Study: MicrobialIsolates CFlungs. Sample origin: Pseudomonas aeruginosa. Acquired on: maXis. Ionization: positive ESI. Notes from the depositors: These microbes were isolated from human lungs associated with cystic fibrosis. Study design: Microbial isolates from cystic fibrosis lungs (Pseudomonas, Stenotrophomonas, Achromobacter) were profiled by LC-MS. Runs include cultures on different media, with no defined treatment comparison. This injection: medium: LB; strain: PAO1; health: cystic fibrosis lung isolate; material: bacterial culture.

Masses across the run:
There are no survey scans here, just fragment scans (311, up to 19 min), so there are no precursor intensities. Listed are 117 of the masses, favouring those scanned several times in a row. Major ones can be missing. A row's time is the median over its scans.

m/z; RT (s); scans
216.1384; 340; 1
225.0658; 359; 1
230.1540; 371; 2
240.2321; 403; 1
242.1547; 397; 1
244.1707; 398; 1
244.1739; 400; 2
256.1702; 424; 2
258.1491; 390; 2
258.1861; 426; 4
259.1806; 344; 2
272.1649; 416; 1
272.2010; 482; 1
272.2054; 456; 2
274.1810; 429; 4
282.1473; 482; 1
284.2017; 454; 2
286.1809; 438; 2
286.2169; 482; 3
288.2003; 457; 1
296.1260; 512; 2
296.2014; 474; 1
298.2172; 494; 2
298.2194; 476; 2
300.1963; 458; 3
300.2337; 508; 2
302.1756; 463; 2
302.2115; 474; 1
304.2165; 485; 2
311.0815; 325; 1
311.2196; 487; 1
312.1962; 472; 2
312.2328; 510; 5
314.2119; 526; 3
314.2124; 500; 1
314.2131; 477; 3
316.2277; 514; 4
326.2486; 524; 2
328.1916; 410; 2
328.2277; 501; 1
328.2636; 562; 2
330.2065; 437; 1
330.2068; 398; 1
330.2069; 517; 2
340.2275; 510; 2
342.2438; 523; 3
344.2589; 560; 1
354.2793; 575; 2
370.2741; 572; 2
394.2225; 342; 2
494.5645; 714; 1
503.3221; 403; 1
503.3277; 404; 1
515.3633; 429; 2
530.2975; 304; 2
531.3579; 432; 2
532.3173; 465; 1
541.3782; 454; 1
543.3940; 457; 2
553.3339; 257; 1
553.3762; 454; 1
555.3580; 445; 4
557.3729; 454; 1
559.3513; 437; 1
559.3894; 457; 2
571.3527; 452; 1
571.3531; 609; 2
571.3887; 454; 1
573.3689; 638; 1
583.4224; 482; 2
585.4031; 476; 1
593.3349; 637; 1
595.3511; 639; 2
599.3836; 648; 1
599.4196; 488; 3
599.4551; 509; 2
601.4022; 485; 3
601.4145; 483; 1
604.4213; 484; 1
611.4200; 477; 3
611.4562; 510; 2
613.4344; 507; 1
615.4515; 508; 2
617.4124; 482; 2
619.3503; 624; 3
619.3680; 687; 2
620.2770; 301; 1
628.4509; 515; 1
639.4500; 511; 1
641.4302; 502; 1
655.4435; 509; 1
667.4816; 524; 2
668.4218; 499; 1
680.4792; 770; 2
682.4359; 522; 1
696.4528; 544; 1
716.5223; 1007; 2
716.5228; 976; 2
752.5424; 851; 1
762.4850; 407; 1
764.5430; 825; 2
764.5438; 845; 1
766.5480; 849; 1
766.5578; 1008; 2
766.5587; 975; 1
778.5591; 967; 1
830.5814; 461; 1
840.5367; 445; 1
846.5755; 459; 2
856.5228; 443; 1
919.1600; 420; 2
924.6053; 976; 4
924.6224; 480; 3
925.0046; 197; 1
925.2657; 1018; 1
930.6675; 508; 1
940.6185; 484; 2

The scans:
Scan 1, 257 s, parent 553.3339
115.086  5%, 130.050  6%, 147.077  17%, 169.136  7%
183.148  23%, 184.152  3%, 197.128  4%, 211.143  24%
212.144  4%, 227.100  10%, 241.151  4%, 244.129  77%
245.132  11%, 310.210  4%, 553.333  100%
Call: [M+H]+ of C26H44N6O7; a weak lead is CC(C)CC(N)C(=O)N1CCCC1C(=O)NC(C(=O)N1CCCC1C(=O)NC(CCC(N)=O)C(=O)O)C(C)C or something close to it.
Peak formulas, by exact mass: 115.086 C5H11N2O+; 130.050 C5H8NO3+; 147.077 C5H11N2O3+; 183.148 C10H19N2O+; 197.128 C10H17N2O2+; 211.143 C11H19N2O2+; 241.151 C7H21N4O5+; 244.129 C10H18N3O4+; 553.333 C26H45N6O7+ precursor

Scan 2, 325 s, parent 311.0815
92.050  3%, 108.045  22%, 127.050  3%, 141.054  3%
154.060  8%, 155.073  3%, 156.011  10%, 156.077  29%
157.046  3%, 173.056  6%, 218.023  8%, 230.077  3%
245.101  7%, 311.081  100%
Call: [M+H]+ of C12H14N4O4S, probably Sulfadimethoxine, COc1cc(NS(=O)(=O)c2ccc(N)cc2)nc(OC)n1.
Peak formulas, by exact mass: 92.050 C6H6N+ (*c1ccc(N)cc1); 108.045 C6H6NO+; 127.050 C5H7N2O2+; 141.054 C7H9O3+; 154.060 C6H8N3O2+ (*Nc1cc(OC)nc(OC)n1); 156.011 C6H6NO2S+ (*S(=O)(=O)c1ccc(N)cc1); 156.077 C6H10N3O2+ (*Nc1cc(OC)nc(OC)n1); 173.056 C6H9N2O4+; 218.023 C6H8N3O4S+ (*S(=O)(=O)Nc1cc(OC)nc(OC)n1); 245.101 C12H13N4O2+ (loss of H2O2S); 311.081 C12H15N4O4S+ precursor
Possible structures for C12H14N4O4S [M+H]+ (probability): Sulfadimethoxine, COc1cc(NS(=O)(=O)c2ccc(N)cc2)nc(OC)n1, p=78%; sulphamoprine, COc1cc(OC)nc(NS(=O)(=O)c2ccc(N)cc2)n1, p=9%; Sulfadoxine, COc1ncnc(NS(=O)(=O)c2ccc(N)cc2)c1OC, p=5%; none of these, p=8%

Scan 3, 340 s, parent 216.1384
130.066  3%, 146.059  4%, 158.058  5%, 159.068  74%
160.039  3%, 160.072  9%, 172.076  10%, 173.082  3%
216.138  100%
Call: C14H17NO, seen as [M+H]+. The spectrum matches Pseudane V, CCCCCc1cc(=O)c2ccccc2[nH]1 (MSI level 2).
Peak formulas, by exact mass: 130.066 C9H8N+ (loss of C5H10O); 146.059 C9H8NO+ (*c1cc(=O)c2ccccc2[nH]1); 158.058 C10H8NO+ (*Cc1cc(=O)c2ccccc2[nH]1); 172.076 C11H10NO+ (loss of C3H8); 216.138 C14H18NO+ precursor

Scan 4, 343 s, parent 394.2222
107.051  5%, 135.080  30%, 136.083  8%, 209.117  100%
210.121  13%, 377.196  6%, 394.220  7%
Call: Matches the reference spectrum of Bisphenol A bis(2,3-dihydroxypropyl) ether. Formula C21H28O6, ion [M+NH4]+, structure CC(C)(c1ccc(OCC(O)CO)cc1)c1ccc(OCC(O)CO)cc1.
Peak formulas, by exact mass: 135.080 C9H11O+; 209.117 C12H17O3+ (*C(C)(C)c1ccc(OCC(O)CO)cc1); 377.196 C21H29O6+ (loss of NH3); 394.220 C21H32NO6+ precursor

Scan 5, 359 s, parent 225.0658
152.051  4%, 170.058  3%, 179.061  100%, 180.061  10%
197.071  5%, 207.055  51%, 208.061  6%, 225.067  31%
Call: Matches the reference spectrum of phenazine-1-carboxylic acid. Formula C13H8N2O2, ion [M+H]+, structure O=C(O)c1cccc2nc3ccccc3nc12. A positional isomer or stereoisomer could give the same spectrum.
Peak formulas, by exact mass: 179.061 C12H7N2+ (loss of CH2O2); 197.071 C12H9N2O+ (loss of CO); 207.055 C13H7N2O+ (loss of H2O); 225.067 C13H9N2O2+ precursor

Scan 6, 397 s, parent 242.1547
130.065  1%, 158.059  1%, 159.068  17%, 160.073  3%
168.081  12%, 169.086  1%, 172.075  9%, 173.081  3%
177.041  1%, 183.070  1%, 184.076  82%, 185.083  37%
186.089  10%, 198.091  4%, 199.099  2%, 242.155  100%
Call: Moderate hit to 2-(hept-2-en-1-yl)quinolin-4(1H)-one, CCCCC=CCc1cc(=O)c2ccccc2[nH]1; C16H19NO as [M+H]+. The formula is firmer than the structure.
Peak formulas, by exact mass: 130.065 C9H8N+; 158.059 C10H8NO+ (loss of C6H12); 172.075 C11H10NO+ (loss of C5H10); 184.076 C12H10NO+ (loss of C4H10); 198.091 C13H12NO+ (loss of C3H8); 242.155 C16H20NO+ precursor

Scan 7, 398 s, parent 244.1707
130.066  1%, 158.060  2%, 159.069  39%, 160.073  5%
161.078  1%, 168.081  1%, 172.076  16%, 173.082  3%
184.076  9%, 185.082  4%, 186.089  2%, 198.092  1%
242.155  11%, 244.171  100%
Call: [M+H]+ of C16H21NO: HHQ, CCCCCCCc1cc(=O)c2ccccc2[nH]1.
Peak formulas, by exact mass: 158.060 C10H8NO+ (*Cc1cc(=O)c2ccccc2[nH]1); 172.076 C11H10NO+ (*CCc1cc(=O)c2ccccc2[nH]1); 186.089 C12H12NO+ (*CCCc1cc(=O)c2ccccc2[nH]1); 244.171 C16H22NO+ precursor
Possible structures for C16H21NO [M+H]+ (probability): HHQ, CCCCCCCc1cc(=O)c2ccccc2[nH]1, p=96%; none of these, p=4%

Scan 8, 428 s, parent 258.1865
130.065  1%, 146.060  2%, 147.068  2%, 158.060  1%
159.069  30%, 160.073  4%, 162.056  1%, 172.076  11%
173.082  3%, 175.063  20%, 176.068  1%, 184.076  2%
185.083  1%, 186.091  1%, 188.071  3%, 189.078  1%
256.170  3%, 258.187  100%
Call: Tentatively 2-n-octyl-4-hydroxyquinoline, CCCCCCCCc1cc(=O)c2ccccc2[nH]1 (C17H23NO, [M+H]+).
Peak formulas, by exact mass: 130.065 C9H8N+; 146.060 C9H8NO+; 172.076 C11H10NO+ (loss of C6H14); 186.091 C12H12NO+ (loss of C5H12); 258.187 C17H24NO+ precursor
Possible structures for C17H23NO [M+H]+ (probability): 2-n-octyl-4-hydroxyquinoline, CCCCCCCCc1cc(=O)c2ccccc2[nH]1, p=64%; 2-(6-methylheptyl)-1H-quinolin-4-one, CC(C)CCCCCc1cc(=O)c2ccccc2[nH]1, p=5%; 2-(4-methylheptyl)-1H-quinolin-4-one, CCCC(C)CCCc1cc(=O)c2ccccc2[nH]1, p=4%; none of these, p=27%

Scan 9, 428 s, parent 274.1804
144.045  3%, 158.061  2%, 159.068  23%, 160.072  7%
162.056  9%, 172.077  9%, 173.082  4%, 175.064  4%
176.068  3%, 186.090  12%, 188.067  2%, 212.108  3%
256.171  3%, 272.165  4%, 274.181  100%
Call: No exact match. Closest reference: HHQ, CCCCCCCc1cc(=O)c2ccccc2[nH]1 ([M+H]+ 244.1696), shifted by +30.0106 (+CH2O). So [M+H]+ of C17H23NO2. The scaffold is a hypothesis.
Peak formulas, by exact mass: 144.045 C9H6NO+; 158.061 C10H8NO+; 186.090 C12H12NO+ (loss of C5H12O); 274.181 C17H24NO2+ precursor

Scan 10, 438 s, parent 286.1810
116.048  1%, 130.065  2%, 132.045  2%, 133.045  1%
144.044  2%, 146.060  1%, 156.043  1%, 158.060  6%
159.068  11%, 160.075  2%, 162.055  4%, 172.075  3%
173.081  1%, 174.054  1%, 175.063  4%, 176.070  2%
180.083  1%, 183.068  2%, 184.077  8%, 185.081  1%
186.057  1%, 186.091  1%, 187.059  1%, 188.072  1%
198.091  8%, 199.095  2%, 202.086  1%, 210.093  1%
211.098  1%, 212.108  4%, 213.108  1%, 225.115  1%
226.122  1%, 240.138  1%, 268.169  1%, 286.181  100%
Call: C18H23NO2, [M+H]+, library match (level 2). SMILES CCCCCC=CCc1c(C)c(O)c2ccccc2[n+]1[O-].
Peak formulas, by exact mass: 130.065 C9H8N+; 132.045 C8H6NO+; 144.044 C9H6NO+; 146.060 C9H8NO+; 158.060 C10H8NO+; 160.075 C10H10NO+; 162.055 C9H8NO2+; 172.075 C11H10NO+; 174.054 C10H8NO2+ (*c1c(C)c(O)c2ccccc2[n+]1[O-]); 176.070 C10H10NO2+ (*c1c(C)c(O)c2ccccc2[n+]1[O-]); 184.077 C12H10NO+; 186.057 C11H8NO2+; 186.091 C12H12NO+; 198.091 C13H12NO+ (loss of C5H12O); 202.086 C12H12NO2+ (loss of C6H12); 212.108 C14H14NO+ (loss of C4H10O); 226.122 C15H16NO+ (loss of C3H8O); 240.138 C16H18NO+ (loss of C2H6O); 268.169 C18H22NO+ (loss of H2O); 286.181 C18H24NO2+ precursor

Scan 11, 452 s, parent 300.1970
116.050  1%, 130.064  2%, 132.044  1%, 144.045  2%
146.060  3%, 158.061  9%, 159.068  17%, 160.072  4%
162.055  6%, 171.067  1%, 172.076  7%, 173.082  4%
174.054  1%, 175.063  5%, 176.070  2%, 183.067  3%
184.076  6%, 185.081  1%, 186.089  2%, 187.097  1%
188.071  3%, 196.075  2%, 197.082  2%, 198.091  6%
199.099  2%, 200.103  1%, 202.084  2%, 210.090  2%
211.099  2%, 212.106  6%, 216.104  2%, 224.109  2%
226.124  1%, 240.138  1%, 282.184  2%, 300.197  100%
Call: Level 3: C19H25NO2 | [M+H]+ | CCCCCCC=CCc1c(C)c(O)c2ccccc2[n+]1[O-] or isomer.
Peak formulas, by exact mass: 130.064 C9H8N+; 132.044 C8H6NO+; 146.060 C9H8NO+; 158.061 C10H8NO+; 172.076 C11H10NO+; 176.070 C10H10NO2+; 184.076 C12H10NO+; 188.071 C11H10NO2+; 198.091 C13H12NO+; 202.084 C12H12NO2+ (loss of C7H14); 212.106 C14H14NO+ (loss of C5H12O); 216.104 C13H14NO2+ (loss of C6H12); 226.124 C15H16NO+ (loss of C4H10O); 240.138 C16H18NO+ (loss of C3H8O); 282.184 C19H24NO+ (loss of H2O); 300.197 C19H26NO2+ precursor

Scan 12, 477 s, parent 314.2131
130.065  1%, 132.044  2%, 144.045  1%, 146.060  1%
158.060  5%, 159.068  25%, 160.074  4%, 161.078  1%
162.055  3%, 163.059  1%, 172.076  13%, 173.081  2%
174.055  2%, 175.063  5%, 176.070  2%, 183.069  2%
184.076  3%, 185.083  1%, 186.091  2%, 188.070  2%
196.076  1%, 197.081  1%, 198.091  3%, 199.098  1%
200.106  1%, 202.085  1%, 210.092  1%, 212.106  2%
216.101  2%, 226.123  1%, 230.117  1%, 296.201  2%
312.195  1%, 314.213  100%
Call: C20H28NO2+; most likely C20H27NO2 as [M+H]+. No structure assigned.
Peak formulas, by exact mass: 130.065 C9H8N+; 132.044 C8H6NO+; 146.060 C9H8NO+; 158.060 C10H8NO+; 162.055 C9H8NO2+; 172.076 C11H10NO+; 174.055 C10H8NO2+; 176.070 C10H10NO2+; 184.076 C12H10NO+; 186.091 C12H12NO+; 188.070 C11H10NO2+; 198.091 C13H12NO+; 202.085 C12H12NO2+; 212.106 C14H14NO+; 216.101 C13H14NO2+ (loss of C7H14); 296.201 C20H26NO+ (loss of H2O); 314.213 C20H28NO2+ precursor

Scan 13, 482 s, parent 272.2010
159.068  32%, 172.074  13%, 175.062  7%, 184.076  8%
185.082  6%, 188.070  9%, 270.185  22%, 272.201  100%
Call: Tentatively 2-Nonylquinolin-4(1h)-One, CCCCCCCCCc1cc(=O)c2ccccc2[nH]1 (C18H25NO, [M+H]+).

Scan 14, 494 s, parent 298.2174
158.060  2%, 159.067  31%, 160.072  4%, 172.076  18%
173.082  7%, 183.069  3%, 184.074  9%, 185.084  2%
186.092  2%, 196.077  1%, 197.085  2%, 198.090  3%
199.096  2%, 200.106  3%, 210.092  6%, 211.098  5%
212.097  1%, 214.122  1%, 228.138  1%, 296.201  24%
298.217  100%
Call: C20H27NO, [M+H]+: CCCCCCCCC=CCc1cc(=O)c2ccccc2[nH]1 or an isomer (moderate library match). Chain, branch and double-bond positions are not determined.
Peak formulas, by exact mass: 158.060 C10H8NO+; 172.076 C11H10NO+; 186.092 C12H12NO+; 198.090 C13H12NO+; 200.106 C13H14NO+ (loss of C7H14); 228.138 C15H18NO+ (loss of C5H10); 298.217 C20H28NO+ precursor

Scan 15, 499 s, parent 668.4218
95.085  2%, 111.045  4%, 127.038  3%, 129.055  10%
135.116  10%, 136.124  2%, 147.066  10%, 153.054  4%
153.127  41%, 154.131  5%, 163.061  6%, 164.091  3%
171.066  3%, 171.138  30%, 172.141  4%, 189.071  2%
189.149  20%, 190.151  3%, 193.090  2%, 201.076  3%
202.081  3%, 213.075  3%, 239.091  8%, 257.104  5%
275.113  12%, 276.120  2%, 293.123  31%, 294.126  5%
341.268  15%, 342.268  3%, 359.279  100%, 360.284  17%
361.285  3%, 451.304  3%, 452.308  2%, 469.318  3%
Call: [M+NH4]+ of C32H58O13; a weak lead is Rha-Rha-C10-C10, CCCCCCCC(CC(=O)O)OC(=O)CC(CCCCCCC)OC1OC(C)C(O)C(O)C1OC1OC(C)C(O)C(O)C1O or something close to it.
Peak formulas, by exact mass: 111.045 C6H7O2+; 129.055 C6H9O3+; 135.116 C10H15+; 147.066 C6H11O4+; 153.054 C8H9O3+; 153.127 C10H17O+; 163.061 C6H11O5+; 171.138 C10H19O2+; 189.149 C10H21O3+; 239.091 C12H15O5+; 275.113 C12H19O7+; 293.123 C12H21O8+; 341.268 C20H37O4+; 359.279 C20H39O5+
Possible structures for C32H58O13 [M+NH4]+ (probability): Rha-Rha-C10-C10, CCCCCCCC(CC(=O)O)OC(=O)CC(CCCCCCC)OC1OC(C)C(O)C(O)C1OC1OC(C)C(O)C(O)C1O, p=29%; CCCCCCCC(CC(=O)O)OC(=O)CC(CCCCCCC)OC1OC(C)C(O)C(OC2OC(C)C(O)C(O)C2O)C1O, p=5%; CCCCCCCC(CC(=O)O)OC(=O)CC(CCCCCCC)OC1(OC2OC(C)C(O)C(O)C2O)COC(C)C(O)C1O, p=3%; none of these, p=63%

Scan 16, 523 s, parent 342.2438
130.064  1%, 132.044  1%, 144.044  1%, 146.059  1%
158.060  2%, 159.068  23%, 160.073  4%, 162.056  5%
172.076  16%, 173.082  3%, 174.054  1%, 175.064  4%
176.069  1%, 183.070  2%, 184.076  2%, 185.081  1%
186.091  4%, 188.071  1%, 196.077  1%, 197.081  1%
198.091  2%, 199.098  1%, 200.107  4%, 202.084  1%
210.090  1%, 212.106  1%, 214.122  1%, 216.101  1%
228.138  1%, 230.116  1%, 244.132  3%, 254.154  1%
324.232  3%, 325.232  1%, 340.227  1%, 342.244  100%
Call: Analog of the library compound (CCCCCC=CCc1c(C)c(O)c2ccccc2[n+]1[O-]); mass difference +56.0626, +C4H8. Ion C22H32NO2+, neutral C22H31NO2. The formula is firmer than the structure.
Peak formulas, by exact mass: 130.064 C9H8N+; 132.044 C8H6NO+; 144.044 C9H6NO+; 146.059 C9H8NO+; 158.060 C10H8NO+; 162.056 C9H8NO2+; 172.076 C11H10NO+; 174.054 C10H8NO2+; 184.076 C12H10NO+; 186.091 C12H12NO+; 188.071 C11H10NO2+; 198.091 C13H12NO+; 200.107 C13H14NO+; 202.084 C12H12NO2+; 212.106 C14H14NO+; 214.122 C14H16NO+; 216.101 C13H14NO2+; 228.138 C15H18NO+; 230.116 C14H16NO2+; 244.132 C15H18NO2+ (loss of C7H14); 254.154 C17H20NO+ (loss of C5H12O); 324.232 C22H30NO+ (loss of H2O); 342.244 C22H32NO2+ precursor

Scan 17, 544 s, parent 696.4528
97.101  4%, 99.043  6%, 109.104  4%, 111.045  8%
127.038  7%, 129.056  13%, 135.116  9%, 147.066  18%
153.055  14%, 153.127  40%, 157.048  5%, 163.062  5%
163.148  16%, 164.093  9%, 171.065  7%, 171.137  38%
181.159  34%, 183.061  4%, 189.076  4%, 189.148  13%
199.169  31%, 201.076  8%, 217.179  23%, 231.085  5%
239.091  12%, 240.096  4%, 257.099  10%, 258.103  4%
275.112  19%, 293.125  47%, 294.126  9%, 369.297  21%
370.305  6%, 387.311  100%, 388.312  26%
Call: [M+NH4]+ of C34H62O13; a weak lead is CCCCCCCCCC(CC(=O)OC(CCCCCCC)CC(=O)O)OC1OC(C)C(O)C(O)C1OC1OC(C)C(O)C(O)C1O or something close to it. Likely class: Fatty Acyls.
Peak formulas, by exact mass: 99.043 C5H7O2+; 111.045 C6H7O2+; 127.038 C6H7O3+; 129.056 C6H9O3+; 135.116 C10H15+; 147.066 C6H11O4+; 153.055 C8H9O3+; 153.127 C10H17O+; 157.048 C7H9O4+; 163.148 C12H19+; 164.093 C6H14NO4+; 171.065 C8H11O4+; 171.137 C10H19O2+; 181.159 C12H21O+; 189.076 C8H13O5+; 189.148 C10H21O3+; 199.169 C12H23O2+; 201.076 C9H13O5+; 217.179 C12H25O3+; 231.085 C10H15O6+; 239.091 C12H15O5+; 257.099 C12H17O6+; 275.112 C12H19O7+; 293.125 C12H21O8+; 369.297 C22H41O4+; 387.311 C22H43O5+
Possible structures for C34H62O13 [M+NH4]+ (probability): CCCCCCCCCC(CC(=O)OC(CCCCCCC)CC(=O)O)OC1OC(C)C(O)C(O)C1OC1OC(C)C(O)C(O)C1O, p=6%; CCCCCCCCCC(CC(=O)O)OC(=O)CC(CCCCCCC)OC1OC(C)C(O)C(O)C1OC1OC(C)C(O)C(O)C1O, p=6%; none of these, p=88%

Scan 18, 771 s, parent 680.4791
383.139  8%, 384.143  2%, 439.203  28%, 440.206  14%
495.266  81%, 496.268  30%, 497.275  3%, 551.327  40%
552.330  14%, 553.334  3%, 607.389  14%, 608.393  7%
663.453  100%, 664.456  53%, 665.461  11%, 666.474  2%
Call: [M+NH4]+ of C42H63O4P, probably Tris(2,4-di-tert-butylphenyl)phosphate, CC(C)(C)c1ccc(OP(=O)(Oc2ccc(C(C)(C)C)cc2C(C)(C)C)Oc2ccc(C(C)(C)C)cc2C(C)(C)C)c(C(C)(C)C)c1. Likely class: Organic phosphoric acids and derivatives.
Peak formulas, by exact mass: 383.139 C22H24O4P+; 439.203 C26H32O4P+; 495.266 C30H40O4P+; 551.327 C34H48O4P+; 607.389 C38H56O4P+ (loss of C4H11N); 663.453 C42H64O4P+ (loss of NH3)
Possible structures for C42H63O4P [M+NH4]+ (probability): Tris(2,4-di-tert-butylphenyl)phosphate, CC(C)(C)c1ccc(OP(=O)(Oc2ccc(C(C)(C)C)cc2C(C)(C)C)Oc2ccc(C(C)(C)C)cc2C(C)(C)C)c(C(C)(C)C)c1, p=79%; none of these, p=21%

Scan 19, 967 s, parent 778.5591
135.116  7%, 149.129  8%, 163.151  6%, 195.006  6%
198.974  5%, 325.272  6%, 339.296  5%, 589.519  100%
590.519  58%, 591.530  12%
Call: [M+NH4]+ of PG 35:2, C41H77O10P (rule-based lipid annotation). Sum composition; the individual chains are not resolved.
Peak formulas, by exact mass: 135.116 C10H15+; 325.272 C20H37O3+; 589.519 C38H69O4+

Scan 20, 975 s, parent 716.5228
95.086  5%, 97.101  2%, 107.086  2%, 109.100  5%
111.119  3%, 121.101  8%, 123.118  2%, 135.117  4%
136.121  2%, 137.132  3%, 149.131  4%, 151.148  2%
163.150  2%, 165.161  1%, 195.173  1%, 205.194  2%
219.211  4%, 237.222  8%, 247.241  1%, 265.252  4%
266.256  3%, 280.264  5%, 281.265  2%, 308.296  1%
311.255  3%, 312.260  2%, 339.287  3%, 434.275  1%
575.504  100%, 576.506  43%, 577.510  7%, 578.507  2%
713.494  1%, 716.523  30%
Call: Lipid: PE 34:2 (C39H74NO8P, [M+H]+).
Peak formulas, by exact mass: 95.086 C7H11+; 109.100 C8H13+; 121.101 C9H13+; 135.117 C10H15+; 149.131 C11H17+; 237.222 C16H29O+; 265.252 C18H33O+; 280.264 C18H34NO+; 575.504 C37H67O4+; 716.523 C39H75NO8P+ precursor

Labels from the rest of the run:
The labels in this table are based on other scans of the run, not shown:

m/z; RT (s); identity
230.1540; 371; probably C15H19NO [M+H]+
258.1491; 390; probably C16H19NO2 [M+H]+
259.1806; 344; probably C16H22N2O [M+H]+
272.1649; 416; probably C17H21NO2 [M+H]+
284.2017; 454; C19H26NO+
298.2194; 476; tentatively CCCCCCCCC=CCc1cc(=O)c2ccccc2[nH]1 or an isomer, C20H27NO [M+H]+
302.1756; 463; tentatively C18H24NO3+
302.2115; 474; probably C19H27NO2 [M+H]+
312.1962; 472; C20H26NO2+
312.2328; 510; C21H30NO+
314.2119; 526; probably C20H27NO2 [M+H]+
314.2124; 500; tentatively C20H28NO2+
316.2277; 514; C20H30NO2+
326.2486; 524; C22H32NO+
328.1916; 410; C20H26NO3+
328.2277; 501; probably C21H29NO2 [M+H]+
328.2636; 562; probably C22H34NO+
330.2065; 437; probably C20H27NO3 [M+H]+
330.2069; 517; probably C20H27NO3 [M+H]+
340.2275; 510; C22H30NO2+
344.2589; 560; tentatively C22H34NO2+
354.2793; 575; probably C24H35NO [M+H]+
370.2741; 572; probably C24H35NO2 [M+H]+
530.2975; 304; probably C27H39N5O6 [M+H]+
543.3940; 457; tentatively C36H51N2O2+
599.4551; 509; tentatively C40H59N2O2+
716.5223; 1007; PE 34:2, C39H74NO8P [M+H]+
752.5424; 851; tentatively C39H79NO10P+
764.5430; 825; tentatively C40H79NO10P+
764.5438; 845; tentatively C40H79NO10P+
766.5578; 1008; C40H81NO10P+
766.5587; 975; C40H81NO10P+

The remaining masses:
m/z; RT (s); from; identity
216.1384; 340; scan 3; putatively Pseudane V, C14H17NO [M+H]+
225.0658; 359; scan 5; putatively phenazine-1-carboxylic acid, C13H8N2O2 [M+H]+
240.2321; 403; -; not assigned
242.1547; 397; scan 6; tentatively 2-(hept-2-en-1-yl)quinolin-4(1H)-one or an isomer, C16H19NO [M+H]+
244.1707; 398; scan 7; HHQ, C16H21NO [M+H]+
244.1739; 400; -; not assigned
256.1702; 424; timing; probably [M+H-H2O]+ of the molecule that gives 274.1810 (C17H23NO2)
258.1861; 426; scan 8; tentatively 2-n-octyl-4-hydroxyquinoline, C17H23NO [M+H]+
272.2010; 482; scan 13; tentatively 2-Nonylquinolin-4(1h)-One, C18H25NO [M+H]+
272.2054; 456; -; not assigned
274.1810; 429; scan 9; probably C17H23NO2 [M+H]+
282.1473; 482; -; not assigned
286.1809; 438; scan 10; putatively CCCCCC=CCc1c(C)c(O)c2ccccc2[n+]1[O-], C18H23NO2 [M+H]+
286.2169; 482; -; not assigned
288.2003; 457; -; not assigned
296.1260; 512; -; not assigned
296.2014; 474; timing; probably [M+H-H2O]+ of the molecule that gives 314.2131 (C20H27NO2)
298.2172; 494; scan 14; tentatively CCCCCCCCC=CCc1cc(=O)c2ccccc2[nH]1 or an isomer, C20H27NO [M+H]+
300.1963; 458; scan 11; tentatively CCCCCCC=CCc1c(C)c(O)c2ccccc2[n+]1[O-] or an isomer, C19H25NO2 [M+H]+
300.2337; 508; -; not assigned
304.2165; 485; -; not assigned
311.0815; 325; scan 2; likely Sulfadimethoxine, C12H14N4O4S [M+H]+, often an added standard
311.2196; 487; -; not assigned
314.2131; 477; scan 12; probably C20H27NO2 [M+H]+
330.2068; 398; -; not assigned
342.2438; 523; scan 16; C22H32NO2+
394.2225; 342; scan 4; putatively Bisphenol A bis(2,3-dihydroxypropyl) ether, C21H28O6 [M+NH4]+, usually a lab contaminant
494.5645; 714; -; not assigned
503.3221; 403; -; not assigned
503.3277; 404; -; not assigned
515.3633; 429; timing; probably [2M+H]+ of the molecule that gives 258.1861 (tentatively 2-n-octyl-4-hydroxyquinoline)
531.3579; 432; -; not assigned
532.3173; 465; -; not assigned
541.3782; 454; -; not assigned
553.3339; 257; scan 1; tentatively CC(C)CC(N)C(=O)N1CCCC1C(=O)NC(C(=O)N1CCCC1C(=O)NC(CCC(N)=O)C(=O)O)C(C)C or an isomer, C26H44N6O7 [M+H]+
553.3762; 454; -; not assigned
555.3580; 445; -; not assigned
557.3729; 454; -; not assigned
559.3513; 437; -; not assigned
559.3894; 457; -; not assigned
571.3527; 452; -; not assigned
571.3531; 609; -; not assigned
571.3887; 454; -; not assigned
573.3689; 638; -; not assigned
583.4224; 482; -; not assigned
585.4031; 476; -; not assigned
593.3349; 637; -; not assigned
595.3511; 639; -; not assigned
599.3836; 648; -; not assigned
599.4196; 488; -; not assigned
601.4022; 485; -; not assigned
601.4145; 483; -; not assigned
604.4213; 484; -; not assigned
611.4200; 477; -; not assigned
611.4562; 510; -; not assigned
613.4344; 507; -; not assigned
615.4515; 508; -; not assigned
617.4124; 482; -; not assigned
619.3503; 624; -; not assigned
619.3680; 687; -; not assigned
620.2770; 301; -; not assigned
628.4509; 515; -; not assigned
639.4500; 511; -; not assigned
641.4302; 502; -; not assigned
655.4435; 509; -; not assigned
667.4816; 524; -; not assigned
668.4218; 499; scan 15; tentatively Rha-Rha-C10-C10 or an isomer, C32H58O13 [M+NH4]+
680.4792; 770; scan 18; likely Tris(2,4-di-tert-butylphenyl)phosphate, C42H63O4P [M+NH4]+, usually a lab contaminant
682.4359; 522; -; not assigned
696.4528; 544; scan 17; tentatively CCCCCCCCCC(CC(=O)OC(CCCCCCC)CC(=O)O)OC1OC(C)C(O)C(O)C1OC1OC(C)C(O)C(O)C1O or an isomer, C34H62O13 [M+NH4]+
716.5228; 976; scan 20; PE 34:2, C39H74NO8P [M+H]+
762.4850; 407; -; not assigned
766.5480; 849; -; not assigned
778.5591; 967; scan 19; PG 35:2 or its isomer BMP, C41H77O10P [M+NH4]+
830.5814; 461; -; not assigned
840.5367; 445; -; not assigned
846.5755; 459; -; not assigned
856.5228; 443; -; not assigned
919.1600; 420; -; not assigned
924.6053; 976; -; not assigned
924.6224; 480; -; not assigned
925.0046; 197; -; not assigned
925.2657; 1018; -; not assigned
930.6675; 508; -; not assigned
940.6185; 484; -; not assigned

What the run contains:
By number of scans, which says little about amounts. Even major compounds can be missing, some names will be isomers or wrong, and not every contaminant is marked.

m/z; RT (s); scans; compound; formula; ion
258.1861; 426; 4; tentatively 2-n-octyl-4-hydroxyquinoline; C17H23NO; [M+H]+
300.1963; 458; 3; tentatively CCCCCCC=CCc1c(C)c(O)c2ccccc2[n+]1[O-] or an isomer; C19H25NO2; [M+H]+
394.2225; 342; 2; putatively Bisphenol A bis(2,3-dihydroxypropyl) ether, usually a lab contaminant; C21H28O6; [M+NH4]+
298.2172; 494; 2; tentatively CCCCCCCCC=CCc1cc(=O)c2ccccc2[nH]1 or an isomer; C20H27NO; [M+H]+
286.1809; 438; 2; putatively CCCCCC=CCc1c(C)c(O)c2ccccc2[n+]1[O-]; C18H23NO2; [M+H]+
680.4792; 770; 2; likely Tris(2,4-di-tert-butylphenyl)phosphate, usually a lab contaminant; C42H63O4P; [M+NH4]+
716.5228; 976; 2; PE 34:2; C39H74NO8P; [M+H]+
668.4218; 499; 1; tentatively Rha-Rha-C10-C10 or an isomer; C32H58O13; [M+NH4]+
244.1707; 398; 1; HHQ; C16H21NO; [M+H]+
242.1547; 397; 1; tentatively 2-(hept-2-en-1-yl)quinolin-4(1H)-one or an isomer; C16H19NO; [M+H]+
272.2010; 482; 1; tentatively 2-Nonylquinolin-4(1h)-One; C18H25NO; [M+H]+
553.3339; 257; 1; tentatively CC(C)CC(N)C(=O)N1CCCC1C(=O)NC(C(=O)N1CCCC1C(=O)NC(CCC(N)=O)C(=O)O)C(C)C or an isomer; C26H44N6O7; [M+H]+
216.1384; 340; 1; putatively Pseudane V; C14H17NO; [M+H]+
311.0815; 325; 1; likely Sulfadimethoxine, often an added standard; C12H14N4O4S; [M+H]+
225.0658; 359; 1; putatively phenazine-1-carboxylic acid; C13H8N2O2; [M+H]+
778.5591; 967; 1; PG 35:2 or its isomer BMP; C41H77O10P; [M+NH4]+
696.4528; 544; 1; tentatively CCCCCCCCCC(CC(=O)OC(CCCCCCC)CC(=O)O)OC1OC(C)C(O)C(O)C1OC1OC(C)C(O)C(O)C1O or an isomer; C34H62O13; [M+NH4]+